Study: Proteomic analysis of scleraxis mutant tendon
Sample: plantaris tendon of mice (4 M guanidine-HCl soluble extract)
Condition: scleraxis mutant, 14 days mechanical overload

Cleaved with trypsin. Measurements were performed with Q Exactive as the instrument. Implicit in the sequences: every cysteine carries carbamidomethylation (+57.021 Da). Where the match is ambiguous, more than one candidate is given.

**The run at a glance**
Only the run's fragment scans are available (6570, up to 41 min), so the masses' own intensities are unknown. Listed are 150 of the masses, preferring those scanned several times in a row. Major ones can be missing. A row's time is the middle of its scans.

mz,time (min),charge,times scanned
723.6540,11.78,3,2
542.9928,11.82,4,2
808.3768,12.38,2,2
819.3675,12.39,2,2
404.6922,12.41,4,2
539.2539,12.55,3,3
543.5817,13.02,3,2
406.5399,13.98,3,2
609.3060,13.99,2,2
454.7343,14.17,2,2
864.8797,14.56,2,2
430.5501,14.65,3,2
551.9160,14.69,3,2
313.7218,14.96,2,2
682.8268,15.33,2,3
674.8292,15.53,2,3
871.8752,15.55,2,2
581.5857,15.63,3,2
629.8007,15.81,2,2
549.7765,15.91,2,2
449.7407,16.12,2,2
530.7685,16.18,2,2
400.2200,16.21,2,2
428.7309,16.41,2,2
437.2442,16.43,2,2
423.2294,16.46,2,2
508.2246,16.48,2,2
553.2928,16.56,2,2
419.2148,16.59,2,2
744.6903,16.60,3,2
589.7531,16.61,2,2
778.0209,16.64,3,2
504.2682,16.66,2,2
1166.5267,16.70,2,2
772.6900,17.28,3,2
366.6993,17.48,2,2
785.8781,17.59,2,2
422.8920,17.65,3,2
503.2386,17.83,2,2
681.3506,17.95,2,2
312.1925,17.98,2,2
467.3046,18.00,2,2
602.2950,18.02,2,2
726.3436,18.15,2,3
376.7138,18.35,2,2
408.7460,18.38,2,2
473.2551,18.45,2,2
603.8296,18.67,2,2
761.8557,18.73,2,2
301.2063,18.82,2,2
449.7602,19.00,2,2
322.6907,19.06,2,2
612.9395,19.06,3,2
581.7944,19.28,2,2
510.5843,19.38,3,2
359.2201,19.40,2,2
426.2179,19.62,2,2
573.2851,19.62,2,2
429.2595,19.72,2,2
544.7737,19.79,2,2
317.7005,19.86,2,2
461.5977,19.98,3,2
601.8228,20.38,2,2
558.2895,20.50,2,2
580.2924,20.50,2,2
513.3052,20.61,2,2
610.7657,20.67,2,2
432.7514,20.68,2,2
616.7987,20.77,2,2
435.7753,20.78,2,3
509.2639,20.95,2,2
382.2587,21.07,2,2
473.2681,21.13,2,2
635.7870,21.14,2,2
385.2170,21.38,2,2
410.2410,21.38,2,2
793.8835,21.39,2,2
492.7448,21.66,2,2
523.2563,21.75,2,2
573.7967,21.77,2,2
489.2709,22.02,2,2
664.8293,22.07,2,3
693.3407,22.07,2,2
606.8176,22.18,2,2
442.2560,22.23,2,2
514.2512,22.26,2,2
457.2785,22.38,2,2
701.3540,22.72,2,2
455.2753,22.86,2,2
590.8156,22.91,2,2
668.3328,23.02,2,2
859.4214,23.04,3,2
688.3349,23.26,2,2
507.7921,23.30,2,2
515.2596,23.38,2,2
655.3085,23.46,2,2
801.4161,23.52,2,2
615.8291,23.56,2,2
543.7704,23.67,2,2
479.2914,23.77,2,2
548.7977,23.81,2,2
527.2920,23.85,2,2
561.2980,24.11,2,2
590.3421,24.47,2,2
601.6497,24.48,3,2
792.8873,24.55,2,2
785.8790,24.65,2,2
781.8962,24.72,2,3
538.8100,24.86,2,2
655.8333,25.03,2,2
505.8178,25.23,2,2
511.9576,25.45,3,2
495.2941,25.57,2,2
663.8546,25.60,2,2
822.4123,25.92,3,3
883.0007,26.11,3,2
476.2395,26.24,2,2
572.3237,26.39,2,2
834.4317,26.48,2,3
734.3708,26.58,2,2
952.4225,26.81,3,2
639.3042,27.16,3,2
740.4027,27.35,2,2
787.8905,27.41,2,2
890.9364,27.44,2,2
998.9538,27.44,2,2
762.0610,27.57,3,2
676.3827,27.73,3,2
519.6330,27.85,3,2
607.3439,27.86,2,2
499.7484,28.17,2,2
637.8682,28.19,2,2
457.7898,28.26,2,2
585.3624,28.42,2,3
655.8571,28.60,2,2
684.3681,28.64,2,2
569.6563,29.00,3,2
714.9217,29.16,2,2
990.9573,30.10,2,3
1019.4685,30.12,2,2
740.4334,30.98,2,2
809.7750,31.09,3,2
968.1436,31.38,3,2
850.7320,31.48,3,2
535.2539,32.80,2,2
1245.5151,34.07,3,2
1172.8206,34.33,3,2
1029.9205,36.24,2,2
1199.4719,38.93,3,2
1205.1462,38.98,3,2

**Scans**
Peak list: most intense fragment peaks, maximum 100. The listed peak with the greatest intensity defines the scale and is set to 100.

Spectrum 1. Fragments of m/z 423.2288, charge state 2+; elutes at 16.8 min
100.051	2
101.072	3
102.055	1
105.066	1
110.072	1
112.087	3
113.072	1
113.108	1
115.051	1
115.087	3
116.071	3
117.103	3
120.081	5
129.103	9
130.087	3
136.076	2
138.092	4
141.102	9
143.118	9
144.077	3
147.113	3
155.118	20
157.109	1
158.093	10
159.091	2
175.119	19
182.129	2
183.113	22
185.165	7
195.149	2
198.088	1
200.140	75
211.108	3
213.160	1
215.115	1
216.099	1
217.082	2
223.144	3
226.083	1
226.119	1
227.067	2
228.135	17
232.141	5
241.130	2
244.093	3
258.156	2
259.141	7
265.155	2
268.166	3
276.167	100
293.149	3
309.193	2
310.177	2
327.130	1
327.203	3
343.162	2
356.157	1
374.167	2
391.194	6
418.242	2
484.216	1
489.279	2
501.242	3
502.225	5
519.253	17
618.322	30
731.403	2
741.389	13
Top candidate: NLVQDTR
Certainty: very strong, 99%
From: Adipocyte enhancer-binding protein 1 (Aebp1, Q640N1)
What each peak is: 101.072 (immonium Q) | 112.087 (immonium R-NH3) | 157.109 (y1-H2O) | 158.093 (y1-NH3) | 175.119 (y1) | 185.165 (internal-LV-CO) | 200.140 (a2) | 211.108 (b2-NH3) | 213.160 (internal-LV) | 216.099 (internal-QD-CO) | 217.082 (internal-DT) | 228.135 (b2) | 244.093 (internal-QD) | 258.156 (y2-H2O) | 259.141 (y2-NH3) | 276.167 (y2) | 309.193 (b3-H2O) | 310.177 (b3-NH3) | 327.203 (b3) | 343.162 (internal-VQD) | 374.167 (y3-NH3) | 391.194 (y3) | 501.242 (y4-H2O) | 502.225 (y4-NH3) | 519.253 (y4) | 618.322 (y5) | 731.403 (y6)

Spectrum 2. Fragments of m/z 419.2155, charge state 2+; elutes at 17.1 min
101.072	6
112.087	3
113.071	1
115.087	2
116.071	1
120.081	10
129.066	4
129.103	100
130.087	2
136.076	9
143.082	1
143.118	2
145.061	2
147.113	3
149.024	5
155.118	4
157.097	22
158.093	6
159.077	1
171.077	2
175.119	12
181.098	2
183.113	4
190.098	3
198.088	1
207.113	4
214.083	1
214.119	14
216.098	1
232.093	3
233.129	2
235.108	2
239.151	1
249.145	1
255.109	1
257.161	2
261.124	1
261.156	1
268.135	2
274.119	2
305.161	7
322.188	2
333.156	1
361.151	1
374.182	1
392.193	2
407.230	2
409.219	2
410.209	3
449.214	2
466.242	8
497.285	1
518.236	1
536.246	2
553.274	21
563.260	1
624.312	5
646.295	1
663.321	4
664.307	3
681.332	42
Top candidate: GVGASGSFR
Certainty: very strong, 99%
From: Histone H1.0 (H1-0, P10922)
What each peak is: 101.072 (internal-GA-CO) | 112.087 (immonium R-NH3) | 120.081 (immonium F) | 129.066 (internal-GA) | 129.103 (a2) | 145.061 (internal-SG) | 157.097 (b2) | 158.093 (y1-NH3) | 159.077 (internal-AS) | 175.119 (y1) | 198.088 (internal-GAS-H2O) | 207.113 (internal-SF-CO) | 214.083 (internal-SGS-H2O) | 214.119 (b3) | 216.098 (internal-GAS) | 232.093 (internal-SGS) | 235.108 (internal-SF) | 268.135 (y5-H2O++) | 305.161 (y2-NH3) | 322.188 (y2) | 392.193 (y3-NH3) | 409.219 (y3) | 410.209 (precursor-H2O++) | 449.214 (y4-NH3) | 466.242 (y4) | 536.246 (y5-NH3) | 553.274 (y5) | 624.312 (y6) | 664.307 (y7-NH3) | 681.332 (y7)

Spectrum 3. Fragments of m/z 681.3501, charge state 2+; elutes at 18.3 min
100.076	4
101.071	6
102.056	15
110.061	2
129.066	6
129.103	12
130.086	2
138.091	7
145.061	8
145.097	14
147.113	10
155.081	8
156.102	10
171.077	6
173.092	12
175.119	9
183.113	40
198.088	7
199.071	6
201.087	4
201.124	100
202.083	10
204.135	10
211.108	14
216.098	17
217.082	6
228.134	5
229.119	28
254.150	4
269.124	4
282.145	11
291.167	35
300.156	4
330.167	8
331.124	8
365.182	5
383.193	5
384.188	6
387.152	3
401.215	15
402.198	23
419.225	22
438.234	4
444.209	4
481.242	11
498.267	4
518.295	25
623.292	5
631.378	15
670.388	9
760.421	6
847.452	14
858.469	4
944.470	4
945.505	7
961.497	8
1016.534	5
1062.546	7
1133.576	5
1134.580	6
Top candidate: EVATNSELVQSGK
Certainty: very strong, 99%
From: Keratin, type I cytoskeletal 14 (KRT14, P02533, Homo sapiens) (or a close relative), a common contaminant
What each peak is: 101.071 (immonium Q) | 102.056 (a1) | 129.103 (y1-H2O) | 130.086 (y1-NH3) | 145.097 (internal-AT-CO) | 147.113 (y1) | 155.081 (internal-AT-H2O) | 173.092 (internal-AT) | 199.071 (internal-SE-H2O) | 201.124 (a2) | 202.083 (internal-NS) | 204.135 (y2) | 211.108 (b2-H2O) | 217.082 (internal-SE) | 228.134 (internal-VQ) | 229.119 (b2) | 282.145 (b3-H2O) | 291.167 (y3) | 300.156 (b3) | 330.167 (internal-SEL) | 331.124 (internal-NSE) | 383.193 (b4-H2O) | 401.215 (y4-H2O) | 402.198 (y4-NH3) | 419.225 (y4) | 444.209 (internal-NSEL) | 518.295 (y5) | 631.378 (y6) | 760.421 (y7) | 847.452 (y8) | 944.470 (y9-NH3) | 961.497 (y9) | 1062.546 (y10) | 1133.576 (y11) | 1134.580 (y11 iso1)
Likely co-fragmented peptide: SGAQASSTPLSPTR, 2+, precursor 680.35. Ions: 145.061 (b2) | 175.119 (y1) | 216.098 (b3) | 670.388 (y6) | 858.469 (y8) | 945.505 (y9) | 1016.534 (y10)

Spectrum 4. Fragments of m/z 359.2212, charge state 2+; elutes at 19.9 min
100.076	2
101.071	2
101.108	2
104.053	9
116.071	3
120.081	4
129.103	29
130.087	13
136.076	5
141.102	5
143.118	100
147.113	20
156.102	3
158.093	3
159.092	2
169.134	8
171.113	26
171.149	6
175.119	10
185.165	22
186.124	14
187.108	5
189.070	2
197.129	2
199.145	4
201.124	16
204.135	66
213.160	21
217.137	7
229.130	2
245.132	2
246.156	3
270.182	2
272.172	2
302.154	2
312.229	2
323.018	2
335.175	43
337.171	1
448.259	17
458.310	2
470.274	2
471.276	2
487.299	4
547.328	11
Top candidate: AVVLMGK
Certainty: very strong, 99%
From: Large ribosomal subunit protein uL10 (Rplp0, P14869)
What each peak is: 101.108 (immonium K) | 104.053 (immonium M) | 129.103 (y1-H2O) | 130.087 (y1-NH3) | 143.118 (a2) | 147.113 (y1) | 171.113 (b2) | 171.149 (internal-VV-CO) | 185.165 (internal-VL-CO) | 186.124 (y2-H2O) | 187.108 (y2-NH3) | 189.070 (internal-MG) | 199.145 (internal-VV) | 204.135 (y2) | 213.160 (internal-VL) | 217.137 (internal-LM-CO) | 245.132 (internal-LM) | 270.182 (b3) | 302.154 (internal-LMG) | 312.229 (internal-VVL) | 335.175 (y3) | 448.259 (y4) | 547.328 (y5)

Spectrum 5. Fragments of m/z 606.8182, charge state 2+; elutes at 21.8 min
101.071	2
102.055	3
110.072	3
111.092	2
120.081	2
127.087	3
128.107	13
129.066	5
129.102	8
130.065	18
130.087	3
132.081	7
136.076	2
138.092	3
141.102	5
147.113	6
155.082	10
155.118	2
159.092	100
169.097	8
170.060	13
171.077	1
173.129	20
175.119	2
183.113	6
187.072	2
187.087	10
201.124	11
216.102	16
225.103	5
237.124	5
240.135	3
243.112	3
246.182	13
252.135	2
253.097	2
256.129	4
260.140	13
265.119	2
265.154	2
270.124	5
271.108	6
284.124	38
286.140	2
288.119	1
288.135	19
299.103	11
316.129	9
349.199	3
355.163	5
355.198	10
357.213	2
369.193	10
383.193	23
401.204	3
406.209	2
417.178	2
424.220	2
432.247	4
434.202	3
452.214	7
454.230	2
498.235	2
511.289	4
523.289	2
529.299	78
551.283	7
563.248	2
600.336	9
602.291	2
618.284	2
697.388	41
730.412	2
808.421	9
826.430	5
Top candidate: VTWEPAPGEVK
Certainty: very strong, 99%
From: Collagen alpha-1(XII) chain (Col12a1, Q60847)
What each peak is: 102.055 (immonium E) | 127.087 (internal-PG-CO) | 129.102 (y1-H2O) | 130.087 (y1-NH3) | 141.102 (internal-PA-CO) | 147.113 (y1) | 155.082 (internal-PG) | 159.092 (immonium W) | 169.097 (internal-PA) | 173.129 (a2) | 183.113 (b2-H2O) | 187.072 (internal-GE) | 201.124 (b2) | 246.182 (y2) | 260.140 (internal-TW-CO) | 265.154 (y5++) | 270.124 (internal-TW-H2O) | 284.124 (internal-PGE) | 286.140 (internal-GEV) | 288.135 (internal-TW) | 316.129 (internal-WE) | 349.199 (y7++) | 355.163 (internal-APGE) | 357.213 (y3-H2O) | 369.193 (b3-H2O) | 383.193 (internal-PGEV) | 417.178 (internal-TWE) | 432.247 (y4) | 452.214 (internal-PAPGE) | 498.235 (b4-H2O) | 511.289 (y5-H2O) | 529.299 (y5) | 551.283 (internal-PAPGEV) | 600.336 (y6) | 697.388 (y7) | 808.421 (y8-H2O) | 826.430 (y8)

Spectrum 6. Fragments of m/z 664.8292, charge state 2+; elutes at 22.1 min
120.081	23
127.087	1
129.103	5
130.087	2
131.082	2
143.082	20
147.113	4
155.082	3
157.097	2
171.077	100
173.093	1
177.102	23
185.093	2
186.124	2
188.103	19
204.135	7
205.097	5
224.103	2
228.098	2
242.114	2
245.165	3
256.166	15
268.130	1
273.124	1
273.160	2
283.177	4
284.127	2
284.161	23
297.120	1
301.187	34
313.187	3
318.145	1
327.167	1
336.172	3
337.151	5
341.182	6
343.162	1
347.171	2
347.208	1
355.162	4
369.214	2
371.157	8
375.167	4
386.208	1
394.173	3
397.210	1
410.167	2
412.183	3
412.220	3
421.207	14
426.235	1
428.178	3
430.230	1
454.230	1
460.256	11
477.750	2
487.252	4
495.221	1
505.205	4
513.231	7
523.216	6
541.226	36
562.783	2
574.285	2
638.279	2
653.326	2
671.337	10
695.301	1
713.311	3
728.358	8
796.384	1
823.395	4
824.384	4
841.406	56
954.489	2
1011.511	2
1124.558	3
Top candidate: GFP(+15.99)GLP(+15.99)GPSGEPGK
Certainty: strong, 90%
From: Collagen alpha-1(I) chain (Col1a1, P11087) (or a close relative)
What each peak is: 120.081 (immonium F) | 127.087 (internal-GP-CO) | 129.103 (y1-H2O) | 130.087 (y1-NH3) | 143.082 (internal-P(+15.99)G-CO) | 147.113 (y1) | 155.082 (internal-GP) | 157.097 (internal-PS-CO) | 171.077 (internal-P(+15.99)G) | 177.102 (a2) | 185.093 (internal-PS) | 186.124 (y2-H2O) | 204.135 (y2) | 205.097 (b2) | 224.103 (internal-GPS-H2O) | 242.114 (internal-GPS) | 268.130 (internal-P(+15.99)GP) | 283.177 (y3-H2O) | 284.127 (internal-GEP) | 284.161 (y3-NH3) | 301.187 (y3) | 318.145 (b3) | 327.167 (y7-H2O++) | 336.172 (y7++) | 341.182 (internal-GLP(+15.99)G) | 347.171 (a4) | 355.162 (internal-P(+15.99)GPS) | 371.157 (internal-PSGE) | 375.167 (b4) | 397.210 (internal-P(+15.99)GLP(+15.99)) | 412.183 (internal-P(+15.99)GPSG) | 412.220 (y4-H2O) | 421.207 (y9++) | 430.230 (y4) | 454.230 (internal-P(+15.99)GLP(+15.99)G) | 477.750 (y10++) | 487.252 (y5) | 541.226 (internal-P(+15.99)GPSGE) | 562.783 (y12++) | 574.285 (y6) | 653.326 (y7-H2O) | 671.337 (y7) | 728.358 (y8) | 823.395 (y9-H2O) | 841.406 (y9) | 954.489 (y10) | 1011.511 (y11) | 1124.558 (y12)

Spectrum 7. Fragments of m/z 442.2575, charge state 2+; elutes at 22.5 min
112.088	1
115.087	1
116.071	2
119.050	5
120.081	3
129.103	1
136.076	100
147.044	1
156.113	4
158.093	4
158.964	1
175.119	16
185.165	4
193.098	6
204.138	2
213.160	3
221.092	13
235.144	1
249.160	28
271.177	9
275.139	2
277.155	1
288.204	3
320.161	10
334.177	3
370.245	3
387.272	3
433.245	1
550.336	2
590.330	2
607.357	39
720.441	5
Top candidate: YIGYVIR
Certainty: very strong, 99%
From: Collagen alpha-3(VI) chain (Col6a3, E9PWQ3)
What each peak is: 112.088 (immonium R-NH3) | 136.076 (immonium Y) | 158.093 (y1-NH3) | 175.119 (y1) | 185.165 (internal-VI-CO) | 193.098 (internal-GY-CO) | 213.160 (internal-VI) | 221.092 (internal-GY) | 249.160 (a2) | 271.177 (y2-NH3) | 277.155 (b2) | 288.204 (y2) | 320.161 (internal-GYV) | 334.177 (b3) | 370.245 (y3-NH3) | 387.272 (y3) | 433.245 (internal-IGYV) | 550.336 (y4) | 590.330 (y5-NH3) | 607.357 (y5) | 720.441 (y6)

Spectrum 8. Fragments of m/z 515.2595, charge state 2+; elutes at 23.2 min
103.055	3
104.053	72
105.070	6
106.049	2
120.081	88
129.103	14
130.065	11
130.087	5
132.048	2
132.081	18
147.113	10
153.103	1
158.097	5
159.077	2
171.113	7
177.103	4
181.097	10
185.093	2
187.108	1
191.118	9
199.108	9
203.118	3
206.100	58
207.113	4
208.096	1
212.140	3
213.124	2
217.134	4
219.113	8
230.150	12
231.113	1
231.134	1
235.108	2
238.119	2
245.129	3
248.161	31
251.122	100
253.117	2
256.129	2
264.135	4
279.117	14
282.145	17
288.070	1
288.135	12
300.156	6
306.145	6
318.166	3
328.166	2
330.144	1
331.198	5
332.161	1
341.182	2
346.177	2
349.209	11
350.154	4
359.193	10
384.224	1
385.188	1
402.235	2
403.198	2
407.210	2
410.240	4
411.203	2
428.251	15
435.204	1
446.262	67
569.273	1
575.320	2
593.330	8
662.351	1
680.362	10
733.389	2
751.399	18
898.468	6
Top candidate: MFASFPTTK
Certainty: very strong, 99%
From: Hemoglobin subunit alpha (Hba, P01942) (or a close relative)
What each peak is: 104.053 (immonium M) | 120.081 (immonium F) | 129.103 (y1-H2O) | 130.087 (y1-NH3) | 147.113 (y1) | 159.077 (internal-AS) | 171.113 (internal-PT-CO) | 181.097 (internal-PT-H2O) | 191.118 (internal-FA-CO) | 199.108 (internal-PT) | 207.113 (internal-SF-CO) | 217.134 (internal-FP-CO) | 219.113 (internal-FA) | 230.150 (y2-H2O) | 231.134 (y2-NH3) | 235.108 (internal-SF) | 245.129 (internal-FP) | 248.161 (y2) | 251.122 (a2) | 279.117 (b2) | 282.145 (internal-PTT-H2O) | 288.135 (internal-FAS-H2O) | 300.156 (internal-PTT) | 306.145 (internal-FAS) | 328.166 (internal-FPT-H2O) | 331.198 (y3-H2O) | 332.161 (internal-SFP) | 346.177 (internal-FPT) | 349.209 (y3) | 350.154 (b3) | 403.198 (internal-ASFP) | 428.251 (y4-H2O) | 446.262 (y4) | 575.320 (y5-H2O) | 593.330 (y5) | 662.351 (y6-H2O) | 680.362 (y6) | 733.389 (y7-H2O) | 751.399 (y7) | 898.468 (y8)

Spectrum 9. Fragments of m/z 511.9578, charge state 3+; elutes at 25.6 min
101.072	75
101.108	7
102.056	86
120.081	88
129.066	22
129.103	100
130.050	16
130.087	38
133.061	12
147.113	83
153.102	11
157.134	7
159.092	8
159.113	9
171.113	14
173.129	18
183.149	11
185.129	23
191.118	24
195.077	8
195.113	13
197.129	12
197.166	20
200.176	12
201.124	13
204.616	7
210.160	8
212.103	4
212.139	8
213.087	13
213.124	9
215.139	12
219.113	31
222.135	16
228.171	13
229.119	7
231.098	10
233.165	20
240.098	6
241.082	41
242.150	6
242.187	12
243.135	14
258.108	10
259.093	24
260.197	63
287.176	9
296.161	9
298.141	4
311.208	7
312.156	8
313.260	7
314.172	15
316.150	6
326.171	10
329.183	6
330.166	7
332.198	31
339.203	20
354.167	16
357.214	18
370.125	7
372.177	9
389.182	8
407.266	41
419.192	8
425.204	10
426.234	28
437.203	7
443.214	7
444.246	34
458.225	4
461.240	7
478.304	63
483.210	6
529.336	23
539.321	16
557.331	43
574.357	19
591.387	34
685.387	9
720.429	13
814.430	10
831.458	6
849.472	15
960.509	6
Top candidate: KVESLQEEIAFLK
Certainty: very strong, 99%
From: Vimentin (Vim, P20152)
What each peak is: 101.072 (immonium Q) | 101.108 (a1) | 102.056 (immonium E) | 120.081 (immonium F) | 129.103 (y1-H2O) | 130.087 (y1-NH3) | 147.113 (y1) | 157.134 (internal-IA-CO) | 173.129 (internal-SL-CO) | 185.129 (internal-IA) | 191.118 (internal-AF-CO) | 200.176 (a2) | 201.124 (internal-SL) | 210.160 (b2-H2O) | 215.139 (internal-EI-CO) | 219.113 (internal-AF) | 228.171 (b2) | 229.119 (internal-VE) | 231.098 (internal-EE-CO) | 240.098 (internal-QE-H2O) | 241.082 (internal-EE-H2O) | 242.150 (internal-LQ) | 242.187 (y2-H2O) | 243.135 (internal-EI) | 258.108 (internal-QE) | 259.093 (internal-EE) | 260.197 (y2) | 296.161 (internal-EIA-H2O) | 298.141 (internal-VES-H2O) | 312.156 (internal-ESL-H2O) | 314.172 (internal-EIA) | 316.150 (internal-VES) | 329.183 (internal-SLQ) | 330.166 (internal-ESL) | 332.198 (internal-IAF) | 339.203 (b3-H2O) | 354.167 (internal-EEI-H2O) | 357.214 (b3) | 372.177 (internal-EEI) | 407.266 (y3) | 426.234 (b4-H2O) | 443.214 (internal-EEIA) | 444.246 (b4) | 458.225 (internal-ESLQ) | 461.240 (internal-EIAF) | 478.304 (y4) | 529.336 (a5) | 539.321 (b5-H2O) | 557.331 (b5) | 574.357 (y5-NH3) | 591.387 (y5) | 685.387 (b6) | 720.429 (y6) | 814.430 (b7) | 831.458 (y7-H2O) | 849.472 (y7) | 960.509 (y8-NH3)

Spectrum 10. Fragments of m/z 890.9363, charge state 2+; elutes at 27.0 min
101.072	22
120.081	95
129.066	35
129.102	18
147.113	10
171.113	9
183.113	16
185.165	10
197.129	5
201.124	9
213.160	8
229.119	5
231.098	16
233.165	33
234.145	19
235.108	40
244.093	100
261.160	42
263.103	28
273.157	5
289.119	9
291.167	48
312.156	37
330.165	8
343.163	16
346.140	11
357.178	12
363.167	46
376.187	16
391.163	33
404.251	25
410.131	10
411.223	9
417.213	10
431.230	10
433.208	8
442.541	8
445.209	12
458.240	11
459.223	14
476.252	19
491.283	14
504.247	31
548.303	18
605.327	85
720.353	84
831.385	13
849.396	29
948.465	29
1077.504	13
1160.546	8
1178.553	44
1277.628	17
Top candidate: GADFLVTEVEN(+0.98)GGSLGSK
Certainty: very strong, 99%
From: Pyruvate kinase PKM (Pkm, P52480)
What each peak is: 101.072 (a2) | 120.081 (immonium F) | 129.066 (b2) | 129.102 (y1-H2O) | 147.113 (y1) | 171.113 (internal-LG) | 183.113 (internal-VT-H2O) | 185.165 (internal-LV-CO) | 201.124 (internal-VT) | 213.160 (internal-LV) | 229.119 (internal-EV) | 231.098 (internal-TE) | 233.165 (internal-FL-CO) | 234.145 (y2) | 235.108 (internal-DF-CO) | 244.093 (b3) | 261.160 (internal-FL) | 263.103 (internal-DF) | 273.157 (y3-H2O) | 291.167 (y3) | 312.156 (internal-VTE-H2O) | 330.165 (internal-VTE) | 363.167 (a4) | 376.187 (internal-DFL) | 391.163 (b4) | 404.251 (y4) | 476.252 (a5) | 491.283 (y5) | 504.247 (b5) | 548.303 (y6) | 605.327 (y7) | 720.353 (y8) | 831.385 (y9-H2O) | 849.396 (y9) | 948.465 (y10) | 1077.504 (y11) | 1160.546 (y12-H2O) | 1178.553 (y12) | 1277.628 (y13)

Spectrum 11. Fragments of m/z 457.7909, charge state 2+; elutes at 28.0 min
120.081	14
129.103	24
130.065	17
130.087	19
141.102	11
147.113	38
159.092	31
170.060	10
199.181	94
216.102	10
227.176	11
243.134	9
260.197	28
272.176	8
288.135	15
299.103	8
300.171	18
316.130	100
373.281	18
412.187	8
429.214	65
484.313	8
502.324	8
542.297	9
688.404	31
Top candidate: LIWEILK
Certainty: moderate, 65%
Not ruled out: IIWELIK - very weak, 35%
The I/L forms fit the peaks equally well.
From: Serotransferrin (Tf, Q921I1) (or a close relative)
What each peak is, taking the likeliest candidate: 129.103 (y1-H2O) | 130.087 (y1-NH3) | 147.113 (y1) | 159.092 (immonium W) | 199.181 (a2) | 227.176 (b2) | 243.134 (internal-EI) | 260.197 (y2) | 272.176 (internal-IW-CO) | 288.135 (internal-WE-CO) | 300.171 (internal-IW) | 316.130 (internal-WE) | 373.281 (y3) | 429.214 (internal-IWE) | 484.313 (y4-H2O) | 502.324 (y4) | 542.297 (b4) | 688.404 (y5)

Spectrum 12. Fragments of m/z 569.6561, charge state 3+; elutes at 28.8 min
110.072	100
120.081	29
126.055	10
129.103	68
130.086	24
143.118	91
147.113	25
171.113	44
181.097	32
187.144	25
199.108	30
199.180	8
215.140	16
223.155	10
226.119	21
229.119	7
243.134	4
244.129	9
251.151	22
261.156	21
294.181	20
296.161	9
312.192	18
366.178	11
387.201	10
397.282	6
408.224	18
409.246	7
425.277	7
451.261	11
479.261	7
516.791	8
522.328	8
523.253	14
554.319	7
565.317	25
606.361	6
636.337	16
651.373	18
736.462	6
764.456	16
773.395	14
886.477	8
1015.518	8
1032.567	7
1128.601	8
Top candidate: GLPPTLLELHLDFNK
Certainty: very strong, 99%
From: Asporin (Aspn, Q99MQ4)
What each peak is: 110.072 (immonium H) | 120.081 (immonium F) | 129.103 (y1-H2O) | 130.086 (y1-NH3) | 143.118 (a2) | 147.113 (y1) | 171.113 (b2) | 181.097 (internal-PT-H2O) | 187.144 (internal-TL-CO) | 199.108 (internal-PT) | 215.140 (internal-TL) | 223.155 (internal-LH-CO) | 229.119 (internal-LD) | 243.134 (internal-LE) | 244.129 (y2-NH3) | 251.151 (internal-LH) | 261.156 (y2) | 294.181 (internal-PTL-H2O) | 296.161 (internal-PPT) | 312.192 (internal-PTL) | 366.178 (internal-HLD) | 387.201 (y6++) | 408.224 (y3) | 409.246 (internal-LPPT) | 425.277 (internal-PTLL) | 479.261 (internal-LHLD) | 522.328 (internal-PPTLL) | 523.253 (y4) | 554.319 (internal-PTLLE) | 636.337 (y5) | 651.373 (internal-PPTLLE) | 773.395 (y6) | 886.477 (y7) | 1015.518 (y8) | 1128.601 (y9)

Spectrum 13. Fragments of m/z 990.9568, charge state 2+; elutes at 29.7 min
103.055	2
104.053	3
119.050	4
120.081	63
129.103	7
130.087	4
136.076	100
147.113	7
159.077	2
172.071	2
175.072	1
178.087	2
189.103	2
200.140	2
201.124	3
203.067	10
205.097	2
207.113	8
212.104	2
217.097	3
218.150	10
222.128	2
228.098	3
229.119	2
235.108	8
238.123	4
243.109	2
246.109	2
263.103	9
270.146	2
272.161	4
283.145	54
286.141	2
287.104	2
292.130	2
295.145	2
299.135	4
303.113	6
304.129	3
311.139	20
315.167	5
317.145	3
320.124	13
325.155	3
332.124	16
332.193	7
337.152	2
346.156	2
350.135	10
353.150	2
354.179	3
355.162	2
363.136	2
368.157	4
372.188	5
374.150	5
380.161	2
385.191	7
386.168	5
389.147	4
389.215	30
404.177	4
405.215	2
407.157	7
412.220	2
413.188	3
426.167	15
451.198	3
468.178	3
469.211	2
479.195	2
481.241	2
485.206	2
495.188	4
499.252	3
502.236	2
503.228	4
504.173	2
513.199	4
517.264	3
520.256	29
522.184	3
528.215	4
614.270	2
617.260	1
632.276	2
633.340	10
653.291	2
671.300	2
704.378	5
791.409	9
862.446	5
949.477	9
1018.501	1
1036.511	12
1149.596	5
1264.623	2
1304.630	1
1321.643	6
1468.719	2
Top candidate: YFDSFGDLSSASAIMGNAK
Certainty: very strong, 99%
From: Beta-globin (Hbbt1, A8DUK2)
What each peak is: 104.053 (immonium M) | 120.081 (immonium F) | 129.103 (y1-H2O) | 130.087 (y1-NH3) | 136.076 (immonium Y) | 147.113 (y1) | 159.077 (internal-SA) | 172.071 (internal-GN) | 175.072 (internal-SS) | 200.140 (y2-H2O) | 201.124 (y2-NH3) | 203.067 (internal-DS) | 205.097 (internal-FG) | 207.113 (internal-SF-CO) | 217.097 (internal-SF-H2O) | 218.150 (y2) | 228.098 (internal-SSA-H2O) | 229.119 (internal-DL) | 235.108 (internal-SF) | 243.109 (internal-GNA) | 246.109 (internal-SSA) | 263.103 (internal-FD) | 272.161 (internal-SAI) | 283.145 (a2) | 286.141 (internal-GDL) | 292.130 (internal-SFG) | 303.113 (internal-MGN) | 311.139 (b2) | 315.167 (y3-NH3) | 317.145 (internal-SASA) | 320.124 (internal-FGD) | 332.124 (internal-FDS-H2O) | 332.193 (y3) | 350.135 (internal-FDS) | 372.188 (y4-NH3) | 374.150 (internal-MGNA) | 389.215 (y4) | 407.157 (internal-DSFG) | 426.167 (b3) | 485.206 (a4) | 495.188 (b4-H2O) | 503.228 (y5-NH3) | 513.199 (b4) | 520.256 (y5) | 633.340 (y6) | 704.378 (y7) | 791.409 (y8) | 862.446 (y9) | 949.477 (y10) | 1018.501 (y11-H2O) | 1036.511 (y11) | 1149.596 (y12) | 1264.623 (y13) | 1321.643 (y14) | 1468.719 (y15)

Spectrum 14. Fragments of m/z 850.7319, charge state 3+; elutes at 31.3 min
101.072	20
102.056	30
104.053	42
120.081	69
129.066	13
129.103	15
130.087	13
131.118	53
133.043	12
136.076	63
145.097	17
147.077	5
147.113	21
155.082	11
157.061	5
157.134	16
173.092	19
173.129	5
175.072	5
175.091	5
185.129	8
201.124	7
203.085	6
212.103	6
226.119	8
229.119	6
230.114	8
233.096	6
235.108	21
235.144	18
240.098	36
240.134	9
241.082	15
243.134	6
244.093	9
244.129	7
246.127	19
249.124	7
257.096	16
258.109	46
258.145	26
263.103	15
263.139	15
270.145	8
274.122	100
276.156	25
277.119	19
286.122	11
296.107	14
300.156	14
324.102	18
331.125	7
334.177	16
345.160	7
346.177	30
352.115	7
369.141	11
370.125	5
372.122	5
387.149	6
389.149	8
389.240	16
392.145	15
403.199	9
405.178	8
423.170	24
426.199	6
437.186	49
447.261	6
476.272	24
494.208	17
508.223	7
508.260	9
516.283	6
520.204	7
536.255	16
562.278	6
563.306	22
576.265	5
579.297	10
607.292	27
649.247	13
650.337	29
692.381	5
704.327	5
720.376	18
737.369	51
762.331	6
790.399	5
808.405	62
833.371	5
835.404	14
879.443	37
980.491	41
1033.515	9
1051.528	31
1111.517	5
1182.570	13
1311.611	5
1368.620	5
Top candidate: LCYVALDFEQEMATAASSSSLEK
Certainty: very strong, 99%
From: Actin, cytoplasmic 2 (Actg1, P63260) (or a close relative)
What each peak is: 101.072 (immonium Q) | 102.056 (immonium E) | 104.053 (immonium M) | 120.081 (immonium F) | 129.103 (y1-H2O) | 130.087 (y1-NH3) | 133.043 (immonium C(cam)) | 136.076 (immonium Y) | 145.097 (internal-AT-CO) | 147.077 (internal-SS-CO) | 147.113 (y1) | 155.082 (internal-AT-H2O) | 157.061 (internal-SS-H2O) | 157.134 (internal-AL-CO) | 173.092 (internal-AT) | 173.129 (internal-SL-CO) | 175.072 (internal-SS) | 175.091 (internal-MA-CO) | 185.129 (internal-AL) | 201.124 (internal-SL) | 203.085 (internal-MA) | 212.103 (internal-AAS-H2O) | 226.119 (internal-ATA-H2O) | 229.119 (internal-LD) | 230.114 (internal-AAS) | 235.108 (internal-DF-CO) | 235.144 (internal-YV-CO) | 240.098 (internal-EQ-H2O) | 243.134 (internal-LE) | 244.129 (internal-ATA) | 246.127 (a2) | 249.124 (internal-FE-CO) | 258.109 (internal-EQ) | 258.145 (y2-H2O) | 263.103 (internal-DF) | 263.139 (internal-YV) | 274.122 (b2) | 276.156 (y2) | 277.119 (internal-FE) | 296.107 (internal-CY-CO) | 300.156 (internal-ALD) | 324.102 (internal-CY) | 334.177 (internal-YVA) | 369.141 (internal-EQE-H2O) | 387.149 (internal-EQE) | 389.149 (internal-QEM) | 389.240 (y3) | 392.145 (internal-DFE) | 405.178 (internal-FEQ) | 423.170 (internal-CYV) | 437.186 (b3) | 447.261 (internal-YVAL) | 476.272 (y4) | 494.208 (internal-CYVA) | 508.260 (a4) | 520.204 (internal-DFEQ) | 536.255 (b4) | 563.306 (y5) | 579.297 (a5) | 607.292 (b5) | 650.337 (y6) | 692.381 (a6) | 720.376 (b6) | 737.369 (y7) | 790.399 (y8-H2O) | 808.405 (y8) | 835.404 (b7) | 879.443 (y9) | 980.491 (y10) | 1033.515 (y11-H2O) | 1051.528 (y11) | 1111.517 (b9) | 1182.570 (y12) | 1311.611 (y13) | 1368.620 (b11)

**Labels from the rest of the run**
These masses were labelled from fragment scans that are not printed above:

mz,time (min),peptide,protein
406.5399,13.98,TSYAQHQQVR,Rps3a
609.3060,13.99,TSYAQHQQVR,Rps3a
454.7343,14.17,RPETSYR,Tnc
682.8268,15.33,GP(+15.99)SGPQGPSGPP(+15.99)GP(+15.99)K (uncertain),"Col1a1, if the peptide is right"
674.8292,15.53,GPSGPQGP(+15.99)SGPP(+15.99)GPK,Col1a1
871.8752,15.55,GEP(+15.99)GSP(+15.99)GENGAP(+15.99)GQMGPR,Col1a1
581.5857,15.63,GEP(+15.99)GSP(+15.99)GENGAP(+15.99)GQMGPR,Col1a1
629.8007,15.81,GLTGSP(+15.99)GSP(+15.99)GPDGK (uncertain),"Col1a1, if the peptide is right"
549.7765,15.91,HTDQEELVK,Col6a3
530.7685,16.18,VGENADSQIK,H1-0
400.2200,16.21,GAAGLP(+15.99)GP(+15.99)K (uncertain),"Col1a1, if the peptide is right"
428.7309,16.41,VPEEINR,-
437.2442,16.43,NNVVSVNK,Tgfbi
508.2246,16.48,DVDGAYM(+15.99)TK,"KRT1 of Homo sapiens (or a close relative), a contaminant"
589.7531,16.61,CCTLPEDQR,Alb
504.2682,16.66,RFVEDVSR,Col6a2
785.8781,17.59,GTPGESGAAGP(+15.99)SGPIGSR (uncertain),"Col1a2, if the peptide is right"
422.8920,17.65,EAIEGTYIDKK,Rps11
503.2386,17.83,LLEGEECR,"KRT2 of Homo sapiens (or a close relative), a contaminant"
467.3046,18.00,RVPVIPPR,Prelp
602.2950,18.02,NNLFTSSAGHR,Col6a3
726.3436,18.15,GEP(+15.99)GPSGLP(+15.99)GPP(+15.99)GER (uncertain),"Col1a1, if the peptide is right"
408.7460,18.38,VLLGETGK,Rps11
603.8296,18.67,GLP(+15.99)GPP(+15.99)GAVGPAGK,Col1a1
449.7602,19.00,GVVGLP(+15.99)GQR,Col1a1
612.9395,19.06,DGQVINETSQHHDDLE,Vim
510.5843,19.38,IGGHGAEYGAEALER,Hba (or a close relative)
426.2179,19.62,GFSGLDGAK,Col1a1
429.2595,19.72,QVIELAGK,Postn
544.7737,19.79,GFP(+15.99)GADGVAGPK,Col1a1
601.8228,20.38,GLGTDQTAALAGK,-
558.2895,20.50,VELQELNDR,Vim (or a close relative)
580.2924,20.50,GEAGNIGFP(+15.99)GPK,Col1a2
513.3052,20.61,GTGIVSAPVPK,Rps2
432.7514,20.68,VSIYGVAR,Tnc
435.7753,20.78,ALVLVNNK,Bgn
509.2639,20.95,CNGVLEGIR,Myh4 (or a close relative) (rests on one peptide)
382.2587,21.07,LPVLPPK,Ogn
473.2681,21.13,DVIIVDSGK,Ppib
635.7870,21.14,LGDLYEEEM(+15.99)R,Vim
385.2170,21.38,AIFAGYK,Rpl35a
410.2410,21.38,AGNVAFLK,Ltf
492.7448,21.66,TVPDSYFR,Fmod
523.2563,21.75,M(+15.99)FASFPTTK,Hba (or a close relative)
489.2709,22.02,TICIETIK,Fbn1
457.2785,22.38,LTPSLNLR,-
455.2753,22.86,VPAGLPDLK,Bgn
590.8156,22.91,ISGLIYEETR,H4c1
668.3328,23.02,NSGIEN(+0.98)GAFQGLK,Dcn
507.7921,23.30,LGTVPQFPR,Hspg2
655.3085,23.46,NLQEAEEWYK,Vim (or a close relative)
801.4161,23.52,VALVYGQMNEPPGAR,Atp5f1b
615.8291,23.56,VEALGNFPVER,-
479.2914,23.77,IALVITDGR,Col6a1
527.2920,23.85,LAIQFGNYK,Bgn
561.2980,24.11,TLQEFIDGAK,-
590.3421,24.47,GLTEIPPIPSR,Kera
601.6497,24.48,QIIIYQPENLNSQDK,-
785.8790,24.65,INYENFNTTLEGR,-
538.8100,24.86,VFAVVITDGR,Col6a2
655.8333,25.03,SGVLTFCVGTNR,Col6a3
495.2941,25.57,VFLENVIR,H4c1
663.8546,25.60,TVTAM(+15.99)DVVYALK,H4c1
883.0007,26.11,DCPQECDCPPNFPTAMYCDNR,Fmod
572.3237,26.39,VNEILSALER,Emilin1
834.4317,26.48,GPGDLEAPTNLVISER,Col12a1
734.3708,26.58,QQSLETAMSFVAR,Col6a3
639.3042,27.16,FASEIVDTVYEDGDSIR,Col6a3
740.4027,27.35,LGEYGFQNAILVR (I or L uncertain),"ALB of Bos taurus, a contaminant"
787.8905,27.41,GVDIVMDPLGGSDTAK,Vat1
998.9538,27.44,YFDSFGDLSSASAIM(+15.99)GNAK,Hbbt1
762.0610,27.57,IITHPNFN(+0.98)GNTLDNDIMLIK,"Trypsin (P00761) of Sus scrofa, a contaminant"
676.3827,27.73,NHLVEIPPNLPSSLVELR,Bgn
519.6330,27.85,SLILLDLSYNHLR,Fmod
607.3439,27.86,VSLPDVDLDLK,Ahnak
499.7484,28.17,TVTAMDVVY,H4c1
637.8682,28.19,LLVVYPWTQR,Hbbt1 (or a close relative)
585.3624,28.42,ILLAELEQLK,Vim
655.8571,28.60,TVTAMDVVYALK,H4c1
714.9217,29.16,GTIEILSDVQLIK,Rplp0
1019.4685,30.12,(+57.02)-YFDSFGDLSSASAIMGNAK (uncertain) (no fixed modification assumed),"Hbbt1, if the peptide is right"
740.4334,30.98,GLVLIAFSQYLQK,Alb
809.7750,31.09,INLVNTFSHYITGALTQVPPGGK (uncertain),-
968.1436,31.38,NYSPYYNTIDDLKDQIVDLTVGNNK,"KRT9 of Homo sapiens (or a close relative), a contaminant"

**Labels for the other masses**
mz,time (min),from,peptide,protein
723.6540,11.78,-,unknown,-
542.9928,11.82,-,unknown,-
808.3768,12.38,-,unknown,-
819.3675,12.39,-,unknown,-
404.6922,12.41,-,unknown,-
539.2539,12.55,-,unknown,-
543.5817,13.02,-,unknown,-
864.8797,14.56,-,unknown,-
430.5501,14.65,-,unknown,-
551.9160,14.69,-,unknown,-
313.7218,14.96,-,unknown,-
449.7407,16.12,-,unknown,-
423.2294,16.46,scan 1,NLVQDTR,Aebp1
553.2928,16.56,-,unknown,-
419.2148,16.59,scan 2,GVGASGSFR,H1-0
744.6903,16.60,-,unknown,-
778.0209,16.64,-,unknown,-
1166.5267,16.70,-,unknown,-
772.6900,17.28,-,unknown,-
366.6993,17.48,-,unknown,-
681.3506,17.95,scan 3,EVATNSELVQSGK,"KRT14 of Homo sapiens (or a close relative), a contaminant"
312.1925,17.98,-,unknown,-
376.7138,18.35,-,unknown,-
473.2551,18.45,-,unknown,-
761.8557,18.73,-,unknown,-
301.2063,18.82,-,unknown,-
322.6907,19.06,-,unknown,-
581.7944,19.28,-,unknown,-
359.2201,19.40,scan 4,AVVLMGK,Rplp0
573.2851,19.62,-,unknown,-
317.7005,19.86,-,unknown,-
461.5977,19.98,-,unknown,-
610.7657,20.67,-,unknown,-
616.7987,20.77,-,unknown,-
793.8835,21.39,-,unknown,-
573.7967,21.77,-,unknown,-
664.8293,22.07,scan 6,GFP(+15.99)GLP(+15.99)GPSGEPGK,Col1a1 (or a close relative)
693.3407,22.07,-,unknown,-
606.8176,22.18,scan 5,VTWEPAPGEVK,Col12a1
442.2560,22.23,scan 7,YIGYVIR,Col6a3
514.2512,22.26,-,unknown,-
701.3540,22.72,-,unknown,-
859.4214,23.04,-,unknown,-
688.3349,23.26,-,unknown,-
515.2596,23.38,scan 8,MFASFPTTK,Hba (or a close relative)
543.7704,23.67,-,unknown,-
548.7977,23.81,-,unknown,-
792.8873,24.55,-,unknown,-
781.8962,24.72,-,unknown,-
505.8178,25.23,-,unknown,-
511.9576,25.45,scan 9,KVESLQEEIAFLK,Vim
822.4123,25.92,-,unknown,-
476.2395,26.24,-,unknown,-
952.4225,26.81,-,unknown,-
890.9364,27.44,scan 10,GADFLVTEVEN(+0.98)GGSLGSK,Pkm
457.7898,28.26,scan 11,LIWEILK (I or L uncertain),Tf (or a close relative)
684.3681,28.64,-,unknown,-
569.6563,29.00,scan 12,GLPPTLLELHLDFNK,Aspn
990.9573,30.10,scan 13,YFDSFGDLSSASAIMGNAK,Hbbt1
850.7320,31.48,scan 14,LCYVALDFEQEMATAASSSSLEK,Actg1 (or a close relative)
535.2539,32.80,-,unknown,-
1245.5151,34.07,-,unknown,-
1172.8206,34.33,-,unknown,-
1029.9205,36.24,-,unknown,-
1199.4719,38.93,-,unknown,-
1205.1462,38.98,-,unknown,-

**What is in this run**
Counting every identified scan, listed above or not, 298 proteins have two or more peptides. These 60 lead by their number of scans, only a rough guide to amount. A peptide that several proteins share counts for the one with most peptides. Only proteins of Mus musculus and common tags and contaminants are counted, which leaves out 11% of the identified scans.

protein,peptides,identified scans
"Collagen alpha-3(VI) chain (Col6a3, E9PWQ3)",106,151
"Collagen alpha-1(XII) chain (Col12a1, Q60847)",100,125
"Fibronectin (Fn1, P11276)",68,95
"Vimentin (Vim, P20152)",50,91
"Plectin (Plec, Q9QXS1)",82,87
"Tenascin (Tnc, Q80YX1)",69,84
"Collagen alpha-1(I) chain (Col1a1, P11087)",39,77
"Collagen alpha-2(I) chain (Col1a2, Q01149)",47,74
"Prelamin-A/C (Lmna, P48678)",48,69
"Albumin (ALB, P02769, Bos taurus), a common contaminant",45,67
"Myosin-9 (Myh9, Q8VDD5)",56,64
"Fibrillin-1 (Fbn1, Q61554)",47,48
"Actin, cytoplasmic 2 (Actg1, P63260)",22,46
"Collagen alpha-1(VI) chain (Col6a1, Q04857)",27,39
"Collagen alpha-2(VI) chain (Col6a2, Q02788)",26,38
"Biglycan (Bgn, P28653)",24,38
"Periostin (Postn, Q62009)",28,35
"Keratin, type I cytoskeletal 10 (KRT10, P13645, Homo sapiens), a common contaminant",24,35
"Pyruvate kinase PKM (Pkm, P52480)",24,32
"Albumin (Alb, P07724)",26,30
"Fibromodulin (Fmod, P50608)",14,29
"Thrombospondin-4 (Thbs4, Q9Z1T2)",19,27
"Filamin-A (Flna, Q8BTM8)",24,25
"Keratin, type I cytoskeletal 9 (KRT9, P35527, Homo sapiens), a common contaminant",19,25
"Keratin, type II cytoskeletal 1 (KRT1, P04264, Homo sapiens), a common contaminant",18,25
"Histone H4 (H4c1, P62806)",12,25
"AHNAK nucleoprotein (Ahnak, E9Q616)",24,24
"Collagen alpha-1(III) chain (Col3a1, P08121)",22,24
"Fibrinogen beta chain (Fgb, Q8K0E8)",20,24
"Tenascin-N (Tnn, Q80Z71)",23,23
"Annexin A2 (Anxa2, P07356)",17,22
"Beta-globin (Hbbt1, A8DUK2)",9,22
"Vigilin (Hdlbp, Q8VDJ3)",21,21
"Myocilin (Myoc, O70624)",20,21
"Ribosome-binding protein 1 (Rrbp1, Q99PL5)",20,21
"Keratin, type II cytoskeletal 2 epidermal (KRT2, P35908, Homo sapiens), a common contaminant",20,21
"Glyceraldehyde-3-phosphate dehydrogenase (Gapdh, P16858)",14,21
"ATP synthase F(1) complex subunit alpha, mitochondrial (Atp5f1a, Q03265)",16,20
"Decorin (Dcn, P28654)",13,20
"Fibrinogen alpha chain (Fga, E9PV24)",14,19
"Pigment epithelium-derived factor (Serpinf1, P97298)",16,18
"Alpha-enolase (Eno1, P17182)",15,18
"Asporin (Aspn, Q99MQ4)",15,18
"Prolargin (Prelp, Q9JK53)",13,18
"Endoplasmic reticulum chaperone BiP (Hspa5, P20029)",15,17
"Procollagen C-endopeptidase enhancer 1 (Pcolce, Q61398)",13,17
"Histone H2B type 1-C/E/G (H2bc4, Q6ZWY9) (or a close relative)",8,17
"Basement membrane-specific heparan sulfate proteoglycan core protein (Hspg2, Q05793)",16,16
"Tenascin XB (Tnxb, A0A5F8MPH8)",16,16
"Creatine kinase M-type (Ckm, P07310)",14,16
"Elongation factor 1-alpha 1 (Eef1a1, P10126)",13,16
"Fibrinogen gamma chain (Fgg, Q8VCM7)",13,16
"Trypsin (P00761, Sus scrofa), a common contaminant",12,16
"Collagen alpha-1(XIV) chain (Col14a1, Q80X19)",15,15
"Cartilage oligomeric matrix protein (Comp, Q9R0G6)",11,15
"Hemoglobin subunit alpha (Hba, P01942)",7,15
"Inter-alpha-trypsin inhibitor heavy chain H1 (Itih1, Q61702)",13,14
"Mimecan (Ogn, Q62000)",12,14
"Serpin H1 (Serpinh1, P19324)",12,14
"ATP synthase F(1) complex catalytic subunit beta, mitochondrial (Atp5f1b, P56480)",12,14